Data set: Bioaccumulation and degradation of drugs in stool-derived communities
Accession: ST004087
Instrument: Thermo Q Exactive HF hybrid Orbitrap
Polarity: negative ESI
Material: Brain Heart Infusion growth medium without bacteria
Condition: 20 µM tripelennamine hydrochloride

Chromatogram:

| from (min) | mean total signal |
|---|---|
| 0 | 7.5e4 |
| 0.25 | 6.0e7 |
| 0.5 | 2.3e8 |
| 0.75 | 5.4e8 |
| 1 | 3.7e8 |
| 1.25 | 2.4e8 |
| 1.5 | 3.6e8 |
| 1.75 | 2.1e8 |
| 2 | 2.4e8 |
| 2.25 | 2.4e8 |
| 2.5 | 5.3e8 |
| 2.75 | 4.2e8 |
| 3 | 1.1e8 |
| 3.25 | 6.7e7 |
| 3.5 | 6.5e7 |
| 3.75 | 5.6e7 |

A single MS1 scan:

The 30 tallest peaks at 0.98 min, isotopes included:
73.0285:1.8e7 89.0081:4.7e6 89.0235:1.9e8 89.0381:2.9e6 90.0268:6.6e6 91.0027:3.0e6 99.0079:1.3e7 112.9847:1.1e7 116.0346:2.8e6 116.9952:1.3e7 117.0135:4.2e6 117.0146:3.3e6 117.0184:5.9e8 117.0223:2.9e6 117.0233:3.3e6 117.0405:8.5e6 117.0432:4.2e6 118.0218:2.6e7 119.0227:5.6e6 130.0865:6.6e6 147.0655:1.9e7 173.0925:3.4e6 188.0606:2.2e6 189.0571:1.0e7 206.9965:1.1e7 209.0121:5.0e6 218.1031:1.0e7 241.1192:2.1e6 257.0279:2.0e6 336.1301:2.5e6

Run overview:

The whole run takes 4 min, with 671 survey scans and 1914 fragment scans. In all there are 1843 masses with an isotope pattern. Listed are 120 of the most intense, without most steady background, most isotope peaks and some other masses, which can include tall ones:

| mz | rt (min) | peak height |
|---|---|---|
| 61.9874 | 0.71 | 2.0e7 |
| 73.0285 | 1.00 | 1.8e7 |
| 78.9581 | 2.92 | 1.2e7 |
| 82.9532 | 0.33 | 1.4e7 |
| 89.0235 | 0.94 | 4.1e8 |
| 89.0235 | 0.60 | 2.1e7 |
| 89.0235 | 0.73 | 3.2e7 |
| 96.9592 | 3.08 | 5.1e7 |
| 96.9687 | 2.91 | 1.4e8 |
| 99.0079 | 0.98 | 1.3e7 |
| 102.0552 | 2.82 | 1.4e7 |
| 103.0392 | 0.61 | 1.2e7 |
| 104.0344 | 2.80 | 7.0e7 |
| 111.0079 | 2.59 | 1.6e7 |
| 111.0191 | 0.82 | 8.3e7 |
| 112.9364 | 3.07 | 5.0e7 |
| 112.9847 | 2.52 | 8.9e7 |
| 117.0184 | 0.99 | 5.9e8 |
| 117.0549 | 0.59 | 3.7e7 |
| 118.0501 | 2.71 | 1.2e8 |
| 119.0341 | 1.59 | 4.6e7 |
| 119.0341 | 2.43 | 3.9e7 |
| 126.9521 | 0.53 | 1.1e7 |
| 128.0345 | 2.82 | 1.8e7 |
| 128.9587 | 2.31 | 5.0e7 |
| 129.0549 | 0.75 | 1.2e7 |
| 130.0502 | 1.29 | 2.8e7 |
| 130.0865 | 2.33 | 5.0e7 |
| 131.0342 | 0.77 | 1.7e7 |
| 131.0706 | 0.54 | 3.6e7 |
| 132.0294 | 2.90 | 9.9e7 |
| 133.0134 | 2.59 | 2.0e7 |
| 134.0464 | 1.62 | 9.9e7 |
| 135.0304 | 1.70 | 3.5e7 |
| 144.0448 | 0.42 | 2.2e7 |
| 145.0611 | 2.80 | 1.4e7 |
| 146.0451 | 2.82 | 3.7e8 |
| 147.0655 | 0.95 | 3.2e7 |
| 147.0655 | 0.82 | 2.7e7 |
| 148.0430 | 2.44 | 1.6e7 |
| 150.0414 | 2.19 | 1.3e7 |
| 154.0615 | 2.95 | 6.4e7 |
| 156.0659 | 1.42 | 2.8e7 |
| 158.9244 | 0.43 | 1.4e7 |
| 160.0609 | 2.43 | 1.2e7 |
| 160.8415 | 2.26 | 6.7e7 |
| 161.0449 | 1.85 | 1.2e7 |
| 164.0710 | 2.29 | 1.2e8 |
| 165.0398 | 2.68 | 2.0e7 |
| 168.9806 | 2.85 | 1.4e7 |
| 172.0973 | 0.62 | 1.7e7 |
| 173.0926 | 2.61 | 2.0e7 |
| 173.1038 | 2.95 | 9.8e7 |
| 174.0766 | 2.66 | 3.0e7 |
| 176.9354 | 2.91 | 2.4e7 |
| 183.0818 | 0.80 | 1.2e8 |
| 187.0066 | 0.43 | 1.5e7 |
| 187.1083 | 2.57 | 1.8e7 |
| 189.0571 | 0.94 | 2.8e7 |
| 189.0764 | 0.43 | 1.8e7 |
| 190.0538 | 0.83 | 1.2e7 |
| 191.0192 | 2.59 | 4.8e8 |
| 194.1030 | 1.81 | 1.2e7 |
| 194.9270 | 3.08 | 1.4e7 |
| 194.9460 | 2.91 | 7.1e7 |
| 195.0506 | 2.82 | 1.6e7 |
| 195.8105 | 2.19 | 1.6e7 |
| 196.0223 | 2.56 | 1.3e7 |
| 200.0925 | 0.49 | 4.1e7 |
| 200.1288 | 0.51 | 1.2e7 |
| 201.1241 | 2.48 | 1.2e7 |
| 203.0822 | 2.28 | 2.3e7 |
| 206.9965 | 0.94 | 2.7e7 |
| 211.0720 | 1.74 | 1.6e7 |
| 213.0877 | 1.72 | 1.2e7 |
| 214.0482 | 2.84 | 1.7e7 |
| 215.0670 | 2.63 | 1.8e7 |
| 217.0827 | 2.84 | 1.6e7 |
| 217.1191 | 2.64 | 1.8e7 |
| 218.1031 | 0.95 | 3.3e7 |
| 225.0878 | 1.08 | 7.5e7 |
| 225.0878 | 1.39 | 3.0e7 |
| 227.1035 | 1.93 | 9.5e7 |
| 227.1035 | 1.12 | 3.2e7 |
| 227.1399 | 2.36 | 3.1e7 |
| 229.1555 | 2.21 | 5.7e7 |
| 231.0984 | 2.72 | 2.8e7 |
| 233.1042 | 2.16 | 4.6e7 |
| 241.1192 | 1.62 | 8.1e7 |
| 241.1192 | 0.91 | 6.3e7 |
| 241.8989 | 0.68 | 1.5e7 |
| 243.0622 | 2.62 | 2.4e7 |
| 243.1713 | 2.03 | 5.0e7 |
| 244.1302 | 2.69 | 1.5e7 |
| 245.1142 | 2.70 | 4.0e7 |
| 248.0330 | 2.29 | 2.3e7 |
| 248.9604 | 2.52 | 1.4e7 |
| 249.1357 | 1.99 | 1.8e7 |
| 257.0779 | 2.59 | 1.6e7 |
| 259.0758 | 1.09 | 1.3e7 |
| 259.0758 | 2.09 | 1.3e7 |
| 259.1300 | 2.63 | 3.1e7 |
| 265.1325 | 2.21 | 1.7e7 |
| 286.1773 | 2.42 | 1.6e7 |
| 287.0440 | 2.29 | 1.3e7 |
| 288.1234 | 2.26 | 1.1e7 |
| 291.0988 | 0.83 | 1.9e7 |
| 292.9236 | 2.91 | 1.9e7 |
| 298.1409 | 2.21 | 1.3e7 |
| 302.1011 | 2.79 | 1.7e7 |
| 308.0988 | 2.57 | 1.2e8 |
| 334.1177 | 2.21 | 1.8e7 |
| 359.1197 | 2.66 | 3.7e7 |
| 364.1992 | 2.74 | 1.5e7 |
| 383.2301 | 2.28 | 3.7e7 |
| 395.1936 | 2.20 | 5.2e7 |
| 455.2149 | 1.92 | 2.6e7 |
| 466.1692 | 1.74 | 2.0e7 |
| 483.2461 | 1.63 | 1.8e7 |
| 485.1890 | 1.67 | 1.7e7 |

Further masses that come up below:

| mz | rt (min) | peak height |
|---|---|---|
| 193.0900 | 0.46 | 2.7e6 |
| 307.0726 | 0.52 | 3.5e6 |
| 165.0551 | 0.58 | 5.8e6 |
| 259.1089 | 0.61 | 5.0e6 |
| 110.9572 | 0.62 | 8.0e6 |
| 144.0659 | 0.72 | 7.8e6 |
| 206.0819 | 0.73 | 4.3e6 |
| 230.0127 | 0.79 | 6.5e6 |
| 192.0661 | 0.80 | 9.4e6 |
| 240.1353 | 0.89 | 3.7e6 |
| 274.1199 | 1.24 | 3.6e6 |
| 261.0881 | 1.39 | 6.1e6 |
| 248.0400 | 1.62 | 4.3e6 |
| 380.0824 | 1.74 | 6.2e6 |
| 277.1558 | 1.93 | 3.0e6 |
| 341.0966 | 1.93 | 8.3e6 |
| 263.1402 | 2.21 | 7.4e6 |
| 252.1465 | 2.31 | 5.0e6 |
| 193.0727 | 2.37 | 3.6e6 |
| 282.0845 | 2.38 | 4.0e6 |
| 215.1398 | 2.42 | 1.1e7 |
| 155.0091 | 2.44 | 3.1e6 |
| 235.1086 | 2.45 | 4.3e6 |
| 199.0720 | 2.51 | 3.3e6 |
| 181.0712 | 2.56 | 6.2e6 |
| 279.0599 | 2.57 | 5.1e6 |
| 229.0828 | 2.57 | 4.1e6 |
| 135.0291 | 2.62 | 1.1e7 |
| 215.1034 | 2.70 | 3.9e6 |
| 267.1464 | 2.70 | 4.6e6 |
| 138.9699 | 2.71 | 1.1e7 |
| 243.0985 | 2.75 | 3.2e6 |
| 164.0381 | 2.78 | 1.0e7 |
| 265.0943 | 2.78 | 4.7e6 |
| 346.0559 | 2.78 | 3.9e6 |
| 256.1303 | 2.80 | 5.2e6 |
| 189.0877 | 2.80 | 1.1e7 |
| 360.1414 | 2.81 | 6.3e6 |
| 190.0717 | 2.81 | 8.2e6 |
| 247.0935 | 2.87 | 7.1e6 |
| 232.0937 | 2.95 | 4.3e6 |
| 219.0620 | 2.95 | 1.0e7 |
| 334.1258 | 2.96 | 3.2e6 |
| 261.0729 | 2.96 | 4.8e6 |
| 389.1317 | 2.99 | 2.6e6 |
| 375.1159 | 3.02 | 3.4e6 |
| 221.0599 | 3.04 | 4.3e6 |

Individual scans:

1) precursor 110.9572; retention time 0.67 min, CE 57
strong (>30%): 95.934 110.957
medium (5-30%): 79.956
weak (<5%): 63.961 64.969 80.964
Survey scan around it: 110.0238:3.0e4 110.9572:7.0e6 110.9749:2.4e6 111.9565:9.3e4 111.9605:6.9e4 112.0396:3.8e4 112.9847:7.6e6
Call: Tentatively (sulfanylsulfonyl)methane, CS(=O)(=O)S (CH4O2S2, [M-H]-).
Ranked candidates for CH4O2S2 [M-H]-: (sulfanylsulfonyl)methane, CS(=O)(=O)S (0.53) | sulfinosulfanylmethane, CSS(=O)O (0.14) | something else (0.33)

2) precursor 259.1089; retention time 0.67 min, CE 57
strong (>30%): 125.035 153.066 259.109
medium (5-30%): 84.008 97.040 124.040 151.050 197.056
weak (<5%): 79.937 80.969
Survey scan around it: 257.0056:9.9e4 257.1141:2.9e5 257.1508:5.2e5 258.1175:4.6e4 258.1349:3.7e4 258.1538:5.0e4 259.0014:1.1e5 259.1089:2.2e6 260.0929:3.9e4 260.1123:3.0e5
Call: Level 2: cyclo(tyrosyl-prolyl) | C14H16N2O3 | [M-H]- | O=C1C(Cc2ccc(O)cc2)N=C(O)C2CCCN12.
Peak formulas, by exact mass: m/z 84.008 C3H2NO2- loss of C11H13NO | m/z 97.040 C4H5N2O- loss of C10H10O2 | m/z 124.040 C6H6NO2- loss of C8H9NO | m/z 125.035 C5H5N2O2- loss of C9H10O | m/z 153.066 C7H9N2O2- (*C1N=C(O)C2CCCN2C1=O) | m/z 259.109 C14H15N2O3- (precursor)

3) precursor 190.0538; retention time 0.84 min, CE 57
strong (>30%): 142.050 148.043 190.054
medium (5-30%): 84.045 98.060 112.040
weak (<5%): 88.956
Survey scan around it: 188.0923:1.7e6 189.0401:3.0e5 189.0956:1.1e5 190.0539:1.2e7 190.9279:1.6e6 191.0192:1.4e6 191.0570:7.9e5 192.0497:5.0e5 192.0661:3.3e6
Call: [M-H]-, C7H13NO3S, CSCCC(N=C(C)O)C(=O)O, N-acetyl-dl-methionine [level 2].
Peak formulas, by exact mass: m/z 84.045 C4H6NO- loss of C3H6O2S | m/z 98.060 C5H8NO- loss of C2H4O2S | m/z 112.040 C5H6NO2- loss of C2H6OS | m/z 142.050 C6H8NO3- loss of CH4S | m/z 148.043 C5H10NO2S- loss of C2H2O | m/z 190.054 C7H12NO3S- (precursor)

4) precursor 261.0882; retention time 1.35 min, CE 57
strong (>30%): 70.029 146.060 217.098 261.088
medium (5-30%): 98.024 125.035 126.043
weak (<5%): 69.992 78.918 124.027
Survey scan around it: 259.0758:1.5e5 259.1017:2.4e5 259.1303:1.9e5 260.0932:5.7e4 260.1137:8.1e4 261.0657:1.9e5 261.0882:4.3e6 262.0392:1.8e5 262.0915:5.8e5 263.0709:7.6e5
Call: Tentatively O=C(O)CC1NC(=O)C(Cc2ccccc2)NC1=O or a related isomer (C13H14N2O4, [M-H]-).
Peak formulas, by exact mass: m/z 69.992 C2NO2- loss of C11H13NO2 | m/z 70.029 C3H4NO- loss of C10H9NO3 | m/z 98.024 C4H4NO2- loss of C9H9NO2 | m/z 125.035 C5H5N2O2- loss of C8H8O2 | m/z 146.060 C9H8NO- loss of C4H5NO3 | m/z 217.098 C12H13N2O2- loss of CO2 | m/z 261.088 C13H13N2O4- (precursor)

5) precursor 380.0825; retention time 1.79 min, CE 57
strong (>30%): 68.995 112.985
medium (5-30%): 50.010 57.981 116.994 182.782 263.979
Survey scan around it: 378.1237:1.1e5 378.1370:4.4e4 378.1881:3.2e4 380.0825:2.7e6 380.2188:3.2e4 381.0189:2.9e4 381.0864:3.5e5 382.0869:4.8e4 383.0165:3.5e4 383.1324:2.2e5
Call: [M+CF3COO]- of C10H13N5O4, probably Adenosine, Nc1ncnc2c1ncn2C1OC(CO)C(O)C1O. Another ion of the same compound would help confirm this.
Peak formulas, by exact mass: m/z 68.995 CF3- | m/z 112.985 C2F3O2-

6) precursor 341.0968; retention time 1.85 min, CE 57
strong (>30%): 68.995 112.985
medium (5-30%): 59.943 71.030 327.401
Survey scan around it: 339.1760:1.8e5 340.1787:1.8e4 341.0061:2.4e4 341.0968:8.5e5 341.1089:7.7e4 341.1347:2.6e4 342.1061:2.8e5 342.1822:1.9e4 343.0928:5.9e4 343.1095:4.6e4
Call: Likely Pyroglutamylvaline, CC(C)C(NC(=O)C1CCC(=O)N1)C(=O)O or a close isomer (C10H16N2O4, [M+CF3COO]-). Likely class: Carboxylic acids and derivatives. Another ion of the same compound would help confirm this.
Peak formulas, by exact mass: m/z 68.995 CF3- | m/z 71.030 C4H4F- | m/z 112.985 C2F3O2-

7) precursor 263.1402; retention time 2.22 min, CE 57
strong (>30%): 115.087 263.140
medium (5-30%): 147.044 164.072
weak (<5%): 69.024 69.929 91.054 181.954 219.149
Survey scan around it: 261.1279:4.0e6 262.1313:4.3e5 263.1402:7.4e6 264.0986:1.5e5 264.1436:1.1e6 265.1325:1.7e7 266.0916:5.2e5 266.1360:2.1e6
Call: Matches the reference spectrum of Valylphenylalanine. Formula C14H20N2O3, ion [M-H]-, structure CC(C)C(N)C(=O)NC(Cc1ccccc1)C(=O)O. Isomers are not excluded.
Peak formulas, by exact mass: m/z 91.054 C7H7- (*Cc1ccccc1) | m/z 115.087 C5H11N2O- (*NC(=O)C(N)C(C)C) | m/z 147.044 C9H7O2- (*C(Cc1ccccc1)C(=O)O) | m/z 164.072 C9H10NO2- (*NC(Cc1ccccc1)C(=O)O) | m/z 219.149 C13H19N2O- loss of CO2 | m/z 263.140 C14H19N2O3- (precursor)

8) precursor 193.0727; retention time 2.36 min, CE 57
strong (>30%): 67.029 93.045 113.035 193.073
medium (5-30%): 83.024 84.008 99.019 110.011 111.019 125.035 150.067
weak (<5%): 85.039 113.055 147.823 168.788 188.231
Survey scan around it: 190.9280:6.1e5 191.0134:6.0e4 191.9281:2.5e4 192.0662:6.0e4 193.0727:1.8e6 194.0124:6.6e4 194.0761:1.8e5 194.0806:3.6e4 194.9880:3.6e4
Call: Tentatively Cyclo(-Gly-His), O=C1CNC(=O)C(Cc2cnc[nH]2)N1 or a related isomer (C8H10N4O2, [M-H]-). Likely class: Carboxylic acids and derivatives.
Peak formulas, by exact mass: m/z 67.029 C3H3N2- loss of C5H6N2O2 | m/z 83.024 C3H3N2O- loss of C5H6N2O | m/z 84.008 C3H2NO2- loss of C5H7N3 | m/z 93.045 C5H5N2- loss of C3H4N2O2 | m/z 99.019 C3H3N2O2- loss of C5H6N2 | m/z 111.019 C4H3N2O2- loss of C4H6N2 | m/z 113.035 C4H5N2O2- loss of C4H4N2 | m/z 125.035 C5H5N2O2- loss of C3H4N2 | m/z 150.067 C7H8N3O- loss of HNCO | m/z 193.073 C8H9N4O2- (precursor)

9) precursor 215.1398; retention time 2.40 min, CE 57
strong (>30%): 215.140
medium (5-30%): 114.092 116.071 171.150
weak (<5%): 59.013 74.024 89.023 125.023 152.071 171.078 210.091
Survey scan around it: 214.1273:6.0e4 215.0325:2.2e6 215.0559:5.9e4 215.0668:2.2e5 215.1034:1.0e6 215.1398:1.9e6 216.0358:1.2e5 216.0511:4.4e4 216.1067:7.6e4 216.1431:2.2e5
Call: Tentatively Valylvaline, CC(C)C(N)C(=O)NC(C(=O)O)C(C)C or a related isomer (C10H20N2O3, [M-H]-). The spectrum may be mixed.
Peak formulas, by exact mass: m/z 59.013 C2H3O2- loss of C8H16N2O | m/z 74.024 C2H4NO2- loss of C8H15NO | m/z 89.023 C3H5O3- loss of C7H14N2 | m/z 114.092 C6H12NO- loss of C4H7NO2 | m/z 116.071 C5H10NO2- loss of C5H9NO | m/z 152.071 C8H10NO2- | m/z 171.078 C7H11N2O3- loss of C3H8 | m/z 171.150 C9H19N2O- loss of CO2 | m/z 215.140 C10H19N2O3- (precursor)

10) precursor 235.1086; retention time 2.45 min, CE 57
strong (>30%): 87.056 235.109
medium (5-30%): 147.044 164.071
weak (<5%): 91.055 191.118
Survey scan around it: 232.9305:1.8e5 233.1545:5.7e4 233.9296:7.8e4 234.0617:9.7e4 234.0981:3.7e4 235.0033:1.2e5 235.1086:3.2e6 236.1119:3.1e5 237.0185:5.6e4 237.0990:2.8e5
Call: Level 2: Ala-phe | C12H16N2O3 | [M-H]- | CC(N)C(=O)NC(Cc1ccccc1)C(=O)O A positional isomer or stereoisomer could give the same spectrum.
Peak formulas, by exact mass: m/z 87.056 C3H7N2O- loss of C9H8O2 | m/z 91.055 C7H7- (*Cc1ccccc1) | m/z 147.044 C9H7O2- (*C(Cc1ccccc1)C(=O)O) | m/z 164.071 C9H10NO2- (*NC(Cc1ccccc1)C(=O)O) | m/z 191.118 C11H15N2O- loss of CO2 | m/z 235.109 C12H15N2O3- (precursor)

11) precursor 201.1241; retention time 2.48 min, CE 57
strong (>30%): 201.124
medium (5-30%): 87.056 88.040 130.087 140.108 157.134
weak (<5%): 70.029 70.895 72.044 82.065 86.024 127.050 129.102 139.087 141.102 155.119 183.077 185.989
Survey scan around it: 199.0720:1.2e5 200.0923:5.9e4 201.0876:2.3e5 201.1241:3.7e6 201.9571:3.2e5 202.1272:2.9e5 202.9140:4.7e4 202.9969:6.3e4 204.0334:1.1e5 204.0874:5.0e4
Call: [M-H]- of C9H18N2O3. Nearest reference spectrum Ala-Leu, CC(C)CC(NC(=O)C(C)N)C(=O)O; the fit is partial, so an isomer is as likely. Ambiguous: Ala-Ile (CCC(C)C(NC(=O)C(C)N)C(=O)O) fits too.
Peak formulas, by exact mass: m/z 70.029 C3H4NO- loss of C6H13NO2 | m/z 82.065 C5H8N- loss of C4H9NO3 | m/z 87.056 C3H7N2O- loss of C6H10O2 | m/z 130.087 C6H12NO2- loss of C3H5NO | m/z 140.108 C8H14NO- loss of CH3NO2 | m/z 141.102 C7H13N2O- loss of C2H4O2 | m/z 157.134 C8H17N2O- loss of CO2 | m/z 201.124 C9H17N2O3- (precursor)

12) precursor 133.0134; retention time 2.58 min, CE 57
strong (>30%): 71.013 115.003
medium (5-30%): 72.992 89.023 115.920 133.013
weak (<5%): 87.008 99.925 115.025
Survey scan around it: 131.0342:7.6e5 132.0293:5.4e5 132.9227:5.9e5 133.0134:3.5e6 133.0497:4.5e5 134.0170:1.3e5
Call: Malic acid, C4H6O5, [M-H]-, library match (level 2). SMILES O=C(O)CC(O)C(=O)O No standard was run, so an isomer is possible.
Peak formulas, by exact mass: m/z 71.013 C3H3O2- loss of CH2O3 | m/z 72.992 C2HO3- loss of C2H4O2 | m/z 87.008 C3H3O3- loss of CH2O2 | m/z 89.023 C3H5O3- loss of CO2 | m/z 115.003 C4H3O4- loss of H2O | m/z 133.013 C4H5O5- (precursor)

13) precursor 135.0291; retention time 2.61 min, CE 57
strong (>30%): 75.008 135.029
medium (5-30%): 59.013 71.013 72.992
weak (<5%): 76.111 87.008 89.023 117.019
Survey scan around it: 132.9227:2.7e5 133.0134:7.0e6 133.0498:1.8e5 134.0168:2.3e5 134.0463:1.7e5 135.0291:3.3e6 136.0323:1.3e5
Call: Putatively Threonic acid (C4H8O5, [M-H]-): O=C(O)C(O)C(O)CO.
Peak formulas, by exact mass: m/z 59.013 C2H3O2- acetate or sugar cross-ring ion | m/z 71.013 C3H3O2- loss of CH2O2 + H2O | m/z 72.992 C2HO3- loss of C2H6O2 | m/z 75.008 C2H3O3- loss of C2H4O2 | m/z 87.008 C3H3O3- loss of CH4O2 | m/z 89.023 C3H5O3- loss of CH2O2 | m/z 117.019 C4H5O4- loss of H2O | m/z 135.029 C4H7O5- (precursor)

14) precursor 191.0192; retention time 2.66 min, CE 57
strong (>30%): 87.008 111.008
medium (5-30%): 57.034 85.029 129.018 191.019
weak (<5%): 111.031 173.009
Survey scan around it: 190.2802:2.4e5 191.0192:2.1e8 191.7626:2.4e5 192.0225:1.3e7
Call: Level 2: Citric acid | C6H8O7 | [M-H]- | O=C(O)CC(O)(CC(=O)O)C(=O)O Stereochemistry is not determined.
Peak formulas, by exact mass: m/z 57.034 C3H5O- loss of C3H2O6 | m/z 85.029 C4H5O2- loss of C2H2O5 | m/z 87.008 C3H3O3- loss of C3H4O4 | m/z 111.008 C5H3O3- loss of CH4O4 | m/z 129.018 C5H5O4- loss of CH2O3 | m/z 173.009 C6H5O6- loss of H2O | m/z 191.019 C6H7O7- (precursor)

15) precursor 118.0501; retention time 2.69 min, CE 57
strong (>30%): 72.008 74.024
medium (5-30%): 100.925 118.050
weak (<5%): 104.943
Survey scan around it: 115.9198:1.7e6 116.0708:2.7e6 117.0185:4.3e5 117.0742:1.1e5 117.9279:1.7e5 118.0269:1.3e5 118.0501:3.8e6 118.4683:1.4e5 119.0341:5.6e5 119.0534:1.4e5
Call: threonine, CC(O)C(N)C(=O)O; C4H9NO3, [M-H]-. No standard was run.
Peak formulas, by exact mass: m/z 72.008 C2H2NO2- loss of C2H6O | m/z 74.024 C2H4NO2- glycinate | m/z 118.050 C4H8NO3- (precursor)
Ranked candidates for C4H9NO3 [M-H]-: threonine, CC(O)C(N)C(=O)O (0.93) | something else (0.07)

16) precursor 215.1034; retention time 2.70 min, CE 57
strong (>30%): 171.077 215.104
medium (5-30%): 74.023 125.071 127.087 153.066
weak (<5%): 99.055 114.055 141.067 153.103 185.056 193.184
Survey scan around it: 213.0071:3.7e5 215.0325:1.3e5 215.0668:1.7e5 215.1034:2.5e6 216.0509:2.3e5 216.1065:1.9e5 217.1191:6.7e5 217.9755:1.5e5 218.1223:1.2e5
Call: Likely prolylthreonine, CC(O)C(NC(=O)C1CCCN1)C(=O)O or a close isomer (C9H16N2O4, [M-H]-).
Peak formulas, by exact mass: m/z 74.023 C2H4NO2- loss of C7H11NO2 | m/z 125.071 C6H9N2O- loss of C3H6O3 | m/z 127.087 C6H11N2O- loss of C3H4O3 | m/z 153.066 C7H9N2O2- loss of C2H6O2 | m/z 171.077 C7H11N2O3- loss of C2H4O | m/z 215.104 C9H15N2O4- (precursor)

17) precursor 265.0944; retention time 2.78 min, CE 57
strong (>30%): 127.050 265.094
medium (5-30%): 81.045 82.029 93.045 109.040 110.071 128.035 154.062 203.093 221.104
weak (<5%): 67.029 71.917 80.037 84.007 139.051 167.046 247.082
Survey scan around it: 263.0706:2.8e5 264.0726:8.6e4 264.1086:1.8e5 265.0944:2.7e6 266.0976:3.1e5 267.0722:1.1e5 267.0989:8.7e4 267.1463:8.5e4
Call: Likely O=C1CCC(C(=O)NC(Cc2cnc[nH]2)C(=O)O)N1 or a close isomer (C11H14N4O4, [M-H]-). Likely class: Carboxylic acids and derivatives.
Peak formulas, by exact mass: m/z 67.029 C3H3N2- loss of C8H10N2O4 | m/z 81.045 C4H5N2- loss of C7H8N2O4 | m/z 82.029 C4H4NO- loss of C7H9N3O3 | m/z 93.045 C5H5N2- loss of C6H8N2O4 | m/z 109.040 C5H5N2O- loss of C6H8N2O3 | m/z 110.071 C5H8N3- loss of C6H5NO4 | m/z 127.050 C5H7N2O2- loss of C6H6N2O2 | m/z 128.035 C5H6NO3- loss of C6H7N3O | m/z 139.051 C6H7N2O2- loss of C5H6N2O2 | m/z 154.062 C6H8N3O2- loss of C5H5NO2 | m/z 167.046 C7H7N2O3- loss of C4H6N2O | m/z 203.093 C10H11N4O- loss of CH2O3 | m/z 221.104 C10H13N4O2- loss of CO2 | m/z 247.082 C11H11N4O3- loss of H2O | m/z 265.094 C11H13N4O4- (precursor)

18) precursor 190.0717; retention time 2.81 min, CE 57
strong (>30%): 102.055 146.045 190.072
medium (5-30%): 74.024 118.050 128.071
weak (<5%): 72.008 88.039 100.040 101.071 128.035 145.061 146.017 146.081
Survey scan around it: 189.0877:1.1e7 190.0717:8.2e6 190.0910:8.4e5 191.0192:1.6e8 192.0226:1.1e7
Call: Tentatively N-lactoylthreonine, CC(O)C(=O)NC(C(=O)O)C(C)O (C7H13NO5, [M-H]-).
Peak formulas, by exact mass: m/z 74.024 C2H4NO2- loss of C5H8O3 | m/z 88.039 C3H6NO2- loss of C4H6O3 | m/z 100.040 C4H6NO2- loss of C3H6O3 | m/z 102.055 C4H8NO2- loss of C3H4O3 | m/z 118.050 C4H8NO3- loss of C3H4O2 | m/z 128.071 C6H10NO2- loss of CH2O3 | m/z 146.045 C5H8NO4- loss of C2H4O | m/z 190.072 C7H12NO5- (precursor)
Ranked candidates for C7H13NO5 [M-H]-: N-lactoylthreonine, CC(O)C(=O)NC(C(=O)O)C(C)O (0.65) | something else (0.35)

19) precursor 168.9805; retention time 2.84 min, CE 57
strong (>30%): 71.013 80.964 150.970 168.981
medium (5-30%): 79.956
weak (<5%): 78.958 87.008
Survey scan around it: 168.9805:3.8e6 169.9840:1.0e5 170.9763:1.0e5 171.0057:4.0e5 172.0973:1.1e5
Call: [M-H]- of C3H6O6S, probably 3-sulfolactic acid, O=C(O)C(O)CS(=O)(=O)O.
Peak formulas, by exact mass: m/z 71.013 C3H3O2- loss of H2O4S | m/z 80.964 HO3S- loss of C3H4O3 | m/z 150.970 C3H3O5S- loss of H2O | m/z 168.981 C3H5O6S- (precursor)
Ranked candidates for C3H6O6S [M-H]-: 3-sulfolactic acid, O=C(O)C(O)CS(=O)(=O)O (0.77) | something else (0.23)

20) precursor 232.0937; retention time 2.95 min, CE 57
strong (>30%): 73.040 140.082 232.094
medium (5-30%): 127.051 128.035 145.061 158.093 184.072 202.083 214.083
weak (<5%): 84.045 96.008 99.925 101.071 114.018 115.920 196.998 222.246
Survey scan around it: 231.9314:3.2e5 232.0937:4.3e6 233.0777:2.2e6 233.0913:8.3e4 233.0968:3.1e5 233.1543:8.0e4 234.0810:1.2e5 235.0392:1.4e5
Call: Tentatively Ser-Gln, NC(=O)CCC(NC(=O)C(N)CO)C(=O)O or a related isomer (C8H15N3O5, [M-H]-).
Peak formulas, by exact mass: m/z 73.040 C2H5N2O- loss of C6H9NO4 | m/z 84.045 C4H6NO- loss of C4H8N2O4 | m/z 96.008 C4H2NO2- loss of C4H12N2O3 | m/z 101.071 C4H9N2O- loss of C4H5NO4 | m/z 114.018 C4H4NO3- loss of C4H10N2O2 | m/z 127.051 C5H7N2O2- loss of C3H7NO3 | m/z 128.035 C5H6NO3- loss of C3H8N2O2 | m/z 140.082 C6H10N3O- loss of C2H4O4 | m/z 145.061 C5H9N2O3- loss of C3H5NO2 | m/z 158.093 C6H12N3O2- loss of C2H2O3 | m/z 184.072 C7H10N3O3- loss of CH4O2 | m/z 202.083 C7H12N3O4- loss of CH2O | m/z 214.083 C8H12N3O4- loss of H2O | m/z 232.094 C8H14N3O5- (precursor)

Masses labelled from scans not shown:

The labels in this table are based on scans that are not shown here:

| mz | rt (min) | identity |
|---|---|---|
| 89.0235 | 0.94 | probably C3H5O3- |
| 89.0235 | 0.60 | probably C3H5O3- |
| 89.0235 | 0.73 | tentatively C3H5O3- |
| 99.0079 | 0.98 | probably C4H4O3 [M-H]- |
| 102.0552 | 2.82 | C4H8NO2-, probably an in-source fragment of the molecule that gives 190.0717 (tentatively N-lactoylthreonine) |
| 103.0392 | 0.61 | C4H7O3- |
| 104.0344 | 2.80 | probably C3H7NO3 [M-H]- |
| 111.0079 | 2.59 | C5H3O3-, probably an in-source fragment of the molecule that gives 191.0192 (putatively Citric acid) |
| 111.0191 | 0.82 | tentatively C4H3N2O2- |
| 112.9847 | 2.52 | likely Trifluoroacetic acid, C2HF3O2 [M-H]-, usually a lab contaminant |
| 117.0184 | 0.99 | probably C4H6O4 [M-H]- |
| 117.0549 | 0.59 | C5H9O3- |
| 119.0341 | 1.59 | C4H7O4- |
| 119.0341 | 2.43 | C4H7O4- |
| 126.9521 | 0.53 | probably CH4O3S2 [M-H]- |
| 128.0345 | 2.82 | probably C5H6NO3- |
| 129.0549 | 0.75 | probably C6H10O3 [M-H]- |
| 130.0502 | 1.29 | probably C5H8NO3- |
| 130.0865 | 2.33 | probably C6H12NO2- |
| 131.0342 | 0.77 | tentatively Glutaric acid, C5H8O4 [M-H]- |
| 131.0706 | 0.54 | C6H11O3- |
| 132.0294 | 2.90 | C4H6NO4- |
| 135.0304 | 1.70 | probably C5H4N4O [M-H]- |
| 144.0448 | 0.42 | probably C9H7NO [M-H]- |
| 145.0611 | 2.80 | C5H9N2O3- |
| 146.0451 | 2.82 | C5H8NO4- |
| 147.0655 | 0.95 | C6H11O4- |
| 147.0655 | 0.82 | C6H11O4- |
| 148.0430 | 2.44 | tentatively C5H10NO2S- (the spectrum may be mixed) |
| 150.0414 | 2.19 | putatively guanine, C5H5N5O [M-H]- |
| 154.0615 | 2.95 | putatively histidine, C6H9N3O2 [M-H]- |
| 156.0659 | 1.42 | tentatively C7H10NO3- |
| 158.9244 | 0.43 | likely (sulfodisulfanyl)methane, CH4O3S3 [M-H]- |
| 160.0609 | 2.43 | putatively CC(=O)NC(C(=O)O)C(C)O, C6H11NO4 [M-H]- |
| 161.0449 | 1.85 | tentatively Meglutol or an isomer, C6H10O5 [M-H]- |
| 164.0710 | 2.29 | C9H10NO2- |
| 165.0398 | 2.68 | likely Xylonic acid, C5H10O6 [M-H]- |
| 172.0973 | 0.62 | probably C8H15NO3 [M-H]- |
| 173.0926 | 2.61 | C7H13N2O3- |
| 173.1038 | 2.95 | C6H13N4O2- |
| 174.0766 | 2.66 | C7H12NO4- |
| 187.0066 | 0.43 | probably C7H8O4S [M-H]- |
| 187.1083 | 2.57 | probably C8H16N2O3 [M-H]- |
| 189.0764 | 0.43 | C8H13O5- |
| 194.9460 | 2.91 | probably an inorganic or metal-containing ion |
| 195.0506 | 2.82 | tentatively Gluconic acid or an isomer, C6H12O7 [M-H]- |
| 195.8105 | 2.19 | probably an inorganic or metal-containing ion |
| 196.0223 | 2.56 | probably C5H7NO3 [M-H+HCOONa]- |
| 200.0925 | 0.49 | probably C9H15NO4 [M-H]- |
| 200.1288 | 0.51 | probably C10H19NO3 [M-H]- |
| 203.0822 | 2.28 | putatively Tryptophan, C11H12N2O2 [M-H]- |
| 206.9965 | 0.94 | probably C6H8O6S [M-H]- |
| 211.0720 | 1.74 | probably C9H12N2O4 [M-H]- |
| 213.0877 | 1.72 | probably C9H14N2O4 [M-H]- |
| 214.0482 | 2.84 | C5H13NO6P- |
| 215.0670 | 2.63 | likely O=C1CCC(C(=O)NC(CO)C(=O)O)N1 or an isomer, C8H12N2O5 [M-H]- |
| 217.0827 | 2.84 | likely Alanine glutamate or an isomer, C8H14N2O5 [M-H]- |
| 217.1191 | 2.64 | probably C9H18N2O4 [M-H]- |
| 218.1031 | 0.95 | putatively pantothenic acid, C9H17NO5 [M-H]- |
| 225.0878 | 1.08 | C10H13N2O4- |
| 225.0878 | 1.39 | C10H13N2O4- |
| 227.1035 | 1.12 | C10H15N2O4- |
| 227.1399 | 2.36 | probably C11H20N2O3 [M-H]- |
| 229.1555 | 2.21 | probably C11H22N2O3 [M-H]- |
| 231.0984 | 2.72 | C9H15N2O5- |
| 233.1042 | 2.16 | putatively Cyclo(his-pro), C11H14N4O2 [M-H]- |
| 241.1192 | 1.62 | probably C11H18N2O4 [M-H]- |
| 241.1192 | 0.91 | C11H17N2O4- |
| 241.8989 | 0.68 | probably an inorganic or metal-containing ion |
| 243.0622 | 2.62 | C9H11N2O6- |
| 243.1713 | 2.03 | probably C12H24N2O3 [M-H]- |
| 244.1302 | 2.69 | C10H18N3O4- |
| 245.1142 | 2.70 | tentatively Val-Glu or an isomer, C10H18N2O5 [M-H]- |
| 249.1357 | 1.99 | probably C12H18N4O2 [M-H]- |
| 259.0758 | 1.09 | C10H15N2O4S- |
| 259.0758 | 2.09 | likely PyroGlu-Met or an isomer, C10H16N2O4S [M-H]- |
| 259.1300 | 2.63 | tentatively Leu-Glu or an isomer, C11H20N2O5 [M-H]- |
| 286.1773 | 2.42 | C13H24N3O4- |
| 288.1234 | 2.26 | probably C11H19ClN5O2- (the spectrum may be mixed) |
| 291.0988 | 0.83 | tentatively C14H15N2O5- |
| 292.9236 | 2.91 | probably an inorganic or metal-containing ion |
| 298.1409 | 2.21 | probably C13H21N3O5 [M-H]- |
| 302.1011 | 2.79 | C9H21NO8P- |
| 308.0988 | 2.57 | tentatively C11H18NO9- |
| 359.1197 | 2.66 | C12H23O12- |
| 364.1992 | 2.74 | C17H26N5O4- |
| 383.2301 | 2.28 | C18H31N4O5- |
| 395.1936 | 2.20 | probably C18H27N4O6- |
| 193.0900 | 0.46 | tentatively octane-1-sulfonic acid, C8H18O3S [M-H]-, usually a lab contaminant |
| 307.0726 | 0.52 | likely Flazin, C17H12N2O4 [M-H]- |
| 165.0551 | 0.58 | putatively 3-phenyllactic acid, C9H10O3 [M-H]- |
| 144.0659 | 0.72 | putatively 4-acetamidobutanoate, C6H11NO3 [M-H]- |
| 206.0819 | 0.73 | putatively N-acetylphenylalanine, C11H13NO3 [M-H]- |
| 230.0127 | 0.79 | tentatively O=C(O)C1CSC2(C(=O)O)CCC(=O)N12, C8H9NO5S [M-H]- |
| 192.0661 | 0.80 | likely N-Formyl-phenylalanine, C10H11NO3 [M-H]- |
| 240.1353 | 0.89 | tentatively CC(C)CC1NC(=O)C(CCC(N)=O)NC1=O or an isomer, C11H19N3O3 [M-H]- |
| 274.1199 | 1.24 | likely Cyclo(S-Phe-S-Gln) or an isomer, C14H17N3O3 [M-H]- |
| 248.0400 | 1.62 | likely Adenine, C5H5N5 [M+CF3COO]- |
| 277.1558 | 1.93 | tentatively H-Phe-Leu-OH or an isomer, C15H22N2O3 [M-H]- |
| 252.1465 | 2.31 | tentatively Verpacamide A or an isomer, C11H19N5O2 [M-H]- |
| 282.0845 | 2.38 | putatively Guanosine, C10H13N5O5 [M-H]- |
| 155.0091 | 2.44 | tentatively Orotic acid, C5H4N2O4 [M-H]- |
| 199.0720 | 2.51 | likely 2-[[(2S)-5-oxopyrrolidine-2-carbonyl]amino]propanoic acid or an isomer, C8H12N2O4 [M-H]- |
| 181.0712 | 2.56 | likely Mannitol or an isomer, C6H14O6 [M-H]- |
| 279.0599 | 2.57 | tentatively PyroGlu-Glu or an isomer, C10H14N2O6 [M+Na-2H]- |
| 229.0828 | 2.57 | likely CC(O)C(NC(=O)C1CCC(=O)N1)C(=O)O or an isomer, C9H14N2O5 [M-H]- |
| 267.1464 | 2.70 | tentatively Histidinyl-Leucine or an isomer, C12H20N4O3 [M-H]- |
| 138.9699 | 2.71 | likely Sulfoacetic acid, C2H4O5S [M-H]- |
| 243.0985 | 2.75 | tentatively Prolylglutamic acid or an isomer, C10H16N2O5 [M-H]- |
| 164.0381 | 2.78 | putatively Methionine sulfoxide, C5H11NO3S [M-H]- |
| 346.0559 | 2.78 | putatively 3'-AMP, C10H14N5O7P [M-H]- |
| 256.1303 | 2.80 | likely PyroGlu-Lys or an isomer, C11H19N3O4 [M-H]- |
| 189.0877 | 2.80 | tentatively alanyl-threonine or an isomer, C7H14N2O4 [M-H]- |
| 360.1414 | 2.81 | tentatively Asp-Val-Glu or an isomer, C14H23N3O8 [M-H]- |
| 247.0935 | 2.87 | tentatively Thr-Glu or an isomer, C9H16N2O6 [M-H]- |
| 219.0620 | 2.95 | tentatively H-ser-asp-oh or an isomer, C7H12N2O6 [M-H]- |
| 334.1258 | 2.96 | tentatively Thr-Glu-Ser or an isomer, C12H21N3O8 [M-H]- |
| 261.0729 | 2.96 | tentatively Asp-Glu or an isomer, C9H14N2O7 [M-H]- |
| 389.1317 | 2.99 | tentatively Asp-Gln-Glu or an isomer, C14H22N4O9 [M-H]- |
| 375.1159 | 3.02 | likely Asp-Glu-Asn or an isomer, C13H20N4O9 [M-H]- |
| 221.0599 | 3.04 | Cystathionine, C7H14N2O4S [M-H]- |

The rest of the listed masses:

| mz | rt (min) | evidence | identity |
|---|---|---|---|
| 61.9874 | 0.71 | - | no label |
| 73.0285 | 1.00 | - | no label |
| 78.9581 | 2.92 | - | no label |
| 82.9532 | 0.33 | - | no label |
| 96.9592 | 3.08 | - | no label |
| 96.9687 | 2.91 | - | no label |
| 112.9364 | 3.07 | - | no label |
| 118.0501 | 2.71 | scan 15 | threonine, C4H9NO3 [M-H]- |
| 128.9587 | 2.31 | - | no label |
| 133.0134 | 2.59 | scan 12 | putatively Malic acid, C4H6O5 [M-H]- |
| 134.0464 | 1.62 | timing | probably [M-H]- of the molecule that gives 248.0400 (likely Adenine) |
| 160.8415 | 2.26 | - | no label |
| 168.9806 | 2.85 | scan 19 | likely 3-sulfolactic acid, C3H6O6S [M-H]- |
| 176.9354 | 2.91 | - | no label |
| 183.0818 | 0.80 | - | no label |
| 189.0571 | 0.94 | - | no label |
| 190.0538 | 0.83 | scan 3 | putatively N-acetyl-dl-methionine, C7H13NO3S [M-H]- |
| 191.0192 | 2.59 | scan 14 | putatively Citric acid, C6H8O7 [M-H]- |
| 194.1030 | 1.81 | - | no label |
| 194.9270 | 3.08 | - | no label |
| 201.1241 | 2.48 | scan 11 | tentatively Ala-Leu or an isomer, C9H18N2O3 [M-H]- |
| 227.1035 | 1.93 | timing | probably [M-H]- of the molecule that gives 341.0966 (likely Pyroglutamylvaline or an isomer) |
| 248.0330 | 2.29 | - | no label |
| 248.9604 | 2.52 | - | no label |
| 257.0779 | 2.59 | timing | probably [M-H]- of the molecule that gives 279.0599 (tentatively PyroGlu-Glu or an isomer) |
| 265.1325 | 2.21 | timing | probably [M+Cl]- of the molecule that gives 229.1555 (C11H22N2O3) |
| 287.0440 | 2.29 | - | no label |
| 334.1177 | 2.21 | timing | probably [M+Cl]- of the molecule that gives 298.1409 (C13H21N3O5) |
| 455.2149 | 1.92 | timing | probably [2M-H]- of the molecule that gives 341.0966 (likely Pyroglutamylvaline or an isomer) |
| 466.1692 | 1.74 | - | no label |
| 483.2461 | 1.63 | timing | probably [2M-H]- of the molecule that gives 241.1192 (C11H18N2O4) |
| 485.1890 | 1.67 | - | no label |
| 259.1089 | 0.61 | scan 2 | putatively cyclo(tyrosyl-prolyl), C14H16N2O3 [M-H]- |
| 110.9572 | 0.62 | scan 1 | tentatively (sulfanylsulfonyl)methane, CH4O2S2 [M-H]- |
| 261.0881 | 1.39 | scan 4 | tentatively O=C(O)CC1NC(=O)C(Cc2ccccc2)NC1=O or an isomer, C13H14N2O4 [M-H]- |
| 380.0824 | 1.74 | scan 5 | likely Adenosine, C10H13N5O4 [M+CF3COO]- |
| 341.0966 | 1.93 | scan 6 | likely Pyroglutamylvaline or an isomer, C10H16N2O4 [M+CF3COO]- |
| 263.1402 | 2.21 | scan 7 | putatively Valylphenylalanine, C14H20N2O3 [M-H]- |
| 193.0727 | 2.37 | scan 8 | tentatively Cyclo(-Gly-His) or an isomer, C8H10N4O2 [M-H]- |
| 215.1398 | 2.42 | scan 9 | tentatively Valylvaline or an isomer, C10H20N2O3 [M-H]- (the spectrum may be mixed) |
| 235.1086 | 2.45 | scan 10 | putatively Ala-phe, C12H16N2O3 [M-H]- |
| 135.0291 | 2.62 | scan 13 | putatively Threonic acid, C4H8O5 [M-H]- |
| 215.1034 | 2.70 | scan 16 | likely prolylthreonine or an isomer, C9H16N2O4 [M-H]- |
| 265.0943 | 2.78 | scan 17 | likely O=C1CCC(C(=O)NC(Cc2cnc[nH]2)C(=O)O)N1 or an isomer, C11H14N4O4 [M-H]- |
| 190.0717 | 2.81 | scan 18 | tentatively N-lactoylthreonine, C7H13NO5 [M-H]- |
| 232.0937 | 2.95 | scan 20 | tentatively Ser-Gln or an isomer, C8H15N3O5 [M-H]- |

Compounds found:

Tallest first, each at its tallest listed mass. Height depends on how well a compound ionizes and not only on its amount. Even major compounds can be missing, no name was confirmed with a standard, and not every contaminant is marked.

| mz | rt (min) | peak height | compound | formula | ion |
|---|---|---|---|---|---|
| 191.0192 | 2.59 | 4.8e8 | putatively Citric acid | C6H8O7 | [M-H]- |
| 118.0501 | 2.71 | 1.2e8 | threonine | C4H9NO3 | [M-H]- |
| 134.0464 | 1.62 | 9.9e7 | likely Adenine | C5H5N5 | probably [M-H]- |
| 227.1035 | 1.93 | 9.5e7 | likely Pyroglutamylvaline or an isomer | C10H16N2O4 | probably [M-H]- |
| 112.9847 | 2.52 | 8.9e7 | likely Trifluoroacetic acid, usually a lab contaminant | C2HF3O2 | [M-H]- |
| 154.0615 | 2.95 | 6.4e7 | putatively histidine | C6H9N3O2 | [M-H]- |
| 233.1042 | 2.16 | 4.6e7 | putatively Cyclo(his-pro) | C11H14N4O2 | [M-H]- |
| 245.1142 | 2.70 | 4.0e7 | tentatively Val-Glu or an isomer | C10H18N2O5 | [M-H]- |
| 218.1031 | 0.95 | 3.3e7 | putatively pantothenic acid | C9H17NO5 | [M-H]- |
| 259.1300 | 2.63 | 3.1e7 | tentatively Leu-Glu or an isomer | C11H20N2O5 | [M-H]- |
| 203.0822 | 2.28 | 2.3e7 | putatively Tryptophan | C11H12N2O2 | [M-H]- |
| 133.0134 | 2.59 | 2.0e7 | putatively Malic acid | C4H6O5 | [M-H]- |
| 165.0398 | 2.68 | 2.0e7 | likely Xylonic acid | C5H10O6 | [M-H]- |
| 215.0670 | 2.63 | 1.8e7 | likely O=C1CCC(C(=O)NC(CO)C(=O)O)N1 or an isomer | C8H12N2O5 | [M-H]- |
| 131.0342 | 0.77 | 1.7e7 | tentatively Glutaric acid | C5H8O4 | [M-H]- |
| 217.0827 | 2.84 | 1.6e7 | likely Alanine glutamate or an isomer | C8H14N2O5 | [M-H]- |
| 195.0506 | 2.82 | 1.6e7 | tentatively Gluconic acid or an isomer | C6H12O7 | [M-H]- |
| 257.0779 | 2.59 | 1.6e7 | tentatively PyroGlu-Glu or an isomer | C10H14N2O6 | probably [M-H]- |
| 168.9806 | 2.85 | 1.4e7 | likely 3-sulfolactic acid | C3H6O6S | [M-H]- |
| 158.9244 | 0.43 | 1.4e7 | likely (sulfodisulfanyl)methane | CH4O3S3 | [M-H]- |
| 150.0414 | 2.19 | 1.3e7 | putatively guanine | C5H5N5O | [M-H]- |
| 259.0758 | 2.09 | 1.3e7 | likely PyroGlu-Met or an isomer | C10H16N2O4S | [M-H]- |
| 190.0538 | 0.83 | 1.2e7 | putatively N-acetyl-dl-methionine | C7H13NO3S | [M-H]- |
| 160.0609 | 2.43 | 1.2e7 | putatively CC(=O)NC(C(=O)O)C(C)O | C6H11NO4 | [M-H]- |
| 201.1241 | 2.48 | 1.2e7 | tentatively Ala-Leu or an isomer | C9H18N2O3 | [M-H]- |
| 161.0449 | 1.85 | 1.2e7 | tentatively Meglutol or an isomer | C6H10O5 | [M-H]- |
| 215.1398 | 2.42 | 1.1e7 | tentatively Valylvaline or an isomer (the spectrum may be mixed) | C10H20N2O3 | [M-H]- |
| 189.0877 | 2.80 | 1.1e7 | tentatively alanyl-threonine or an isomer | C7H14N2O4 | [M-H]- |
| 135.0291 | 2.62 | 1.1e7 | putatively Threonic acid | C4H8O5 | [M-H]- |
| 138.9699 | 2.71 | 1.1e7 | likely Sulfoacetic acid | C2H4O5S | [M-H]- |
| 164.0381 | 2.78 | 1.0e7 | putatively Methionine sulfoxide | C5H11NO3S | [M-H]- |
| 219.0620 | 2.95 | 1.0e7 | tentatively H-ser-asp-oh or an isomer | C7H12N2O6 | [M-H]- |
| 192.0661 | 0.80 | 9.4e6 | likely N-Formyl-phenylalanine | C10H11NO3 | [M-H]- |
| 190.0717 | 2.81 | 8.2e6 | tentatively N-lactoylthreonine | C7H13NO5 | [M-H]- |
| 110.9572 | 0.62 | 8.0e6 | tentatively (sulfanylsulfonyl)methane | CH4O2S2 | [M-H]- |
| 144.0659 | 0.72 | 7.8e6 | putatively 4-acetamidobutanoate | C6H11NO3 | [M-H]- |
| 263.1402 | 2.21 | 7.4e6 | putatively Valylphenylalanine | C14H20N2O3 | [M-H]- |
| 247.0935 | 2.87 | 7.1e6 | tentatively Thr-Glu or an isomer | C9H16N2O6 | [M-H]- |
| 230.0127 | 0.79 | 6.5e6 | tentatively O=C(O)C1CSC2(C(=O)O)CCC(=O)N12 | C8H9NO5S | [M-H]- |
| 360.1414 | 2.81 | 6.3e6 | tentatively Asp-Val-Glu or an isomer | C14H23N3O8 | [M-H]- |
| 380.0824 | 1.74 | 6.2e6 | likely Adenosine | C10H13N5O4 | [M+CF3COO]- |
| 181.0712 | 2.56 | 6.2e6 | likely Mannitol or an isomer | C6H14O6 | [M-H]- |
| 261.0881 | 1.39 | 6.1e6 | tentatively O=C(O)CC1NC(=O)C(Cc2ccccc2)NC1=O or an isomer | C13H14N2O4 | [M-H]- |
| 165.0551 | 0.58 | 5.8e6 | putatively 3-phenyllactic acid | C9H10O3 | [M-H]- |
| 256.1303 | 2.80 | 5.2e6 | likely PyroGlu-Lys or an isomer | C11H19N3O4 | [M-H]- |
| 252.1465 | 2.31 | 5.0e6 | tentatively Verpacamide A or an isomer | C11H19N5O2 | [M-H]- |
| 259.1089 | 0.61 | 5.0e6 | putatively cyclo(tyrosyl-prolyl) | C14H16N2O3 | [M-H]- |
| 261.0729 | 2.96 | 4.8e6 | tentatively Asp-Glu or an isomer | C9H14N2O7 | [M-H]- |
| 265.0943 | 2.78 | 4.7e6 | likely O=C1CCC(C(=O)NC(Cc2cnc[nH]2)C(=O)O)N1 or an isomer | C11H14N4O4 | [M-H]- |
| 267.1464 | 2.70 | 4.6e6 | tentatively Histidinyl-Leucine or an isomer | C12H20N4O3 | [M-H]- |
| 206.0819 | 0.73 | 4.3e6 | putatively N-acetylphenylalanine | C11H13NO3 | [M-H]- |
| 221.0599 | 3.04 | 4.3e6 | Cystathionine | C7H14N2O4S | [M-H]- |
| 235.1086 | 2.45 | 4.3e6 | putatively Ala-phe | C12H16N2O3 | [M-H]- |
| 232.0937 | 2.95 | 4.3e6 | tentatively Ser-Gln or an isomer | C8H15N3O5 | [M-H]- |
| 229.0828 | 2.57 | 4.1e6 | likely CC(O)C(NC(=O)C1CCC(=O)N1)C(=O)O or an isomer | C9H14N2O5 | [M-H]- |
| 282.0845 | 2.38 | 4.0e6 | putatively Guanosine | C10H13N5O5 | [M-H]- |
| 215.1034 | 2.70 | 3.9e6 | likely prolylthreonine or an isomer | C9H16N2O4 | [M-H]- |
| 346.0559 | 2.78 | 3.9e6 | putatively 3'-AMP | C10H14N5O7P | [M-H]- |
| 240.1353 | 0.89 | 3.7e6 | tentatively CC(C)CC1NC(=O)C(CCC(N)=O)NC1=O or an isomer | C11H19N3O3 | [M-H]- |
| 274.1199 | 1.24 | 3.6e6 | likely Cyclo(S-Phe-S-Gln) or an isomer | C14H17N3O3 | [M-H]- |
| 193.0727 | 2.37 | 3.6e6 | tentatively Cyclo(-Gly-His) or an isomer | C8H10N4O2 | [M-H]- |
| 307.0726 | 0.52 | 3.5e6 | likely Flazin | C17H12N2O4 | [M-H]- |
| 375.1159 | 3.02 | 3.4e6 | likely Asp-Glu-Asn or an isomer | C13H20N4O9 | [M-H]- |
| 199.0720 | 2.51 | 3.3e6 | likely 2-[[(2S)-5-oxopyrrolidine-2-carbonyl]amino]propanoic acid or an isomer | C8H12N2O4 | [M-H]- |
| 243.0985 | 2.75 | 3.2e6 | tentatively Prolylglutamic acid or an isomer | C10H16N2O5 | [M-H]- |
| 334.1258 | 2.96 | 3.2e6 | tentatively Thr-Glu-Ser or an isomer | C12H21N3O8 | [M-H]- |
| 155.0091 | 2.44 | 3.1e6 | tentatively Orotic acid | C5H4N2O4 | [M-H]- |
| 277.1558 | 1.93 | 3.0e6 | tentatively H-Phe-Leu-OH or an isomer | C15H22N2O3 | [M-H]- |
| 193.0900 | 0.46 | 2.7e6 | tentatively octane-1-sulfonic acid, usually a lab contaminant | C8H18O3S | [M-H]- |
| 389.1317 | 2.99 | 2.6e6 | tentatively Asp-Gln-Glu or an isomer | C14H22N4O9 | [M-H]- |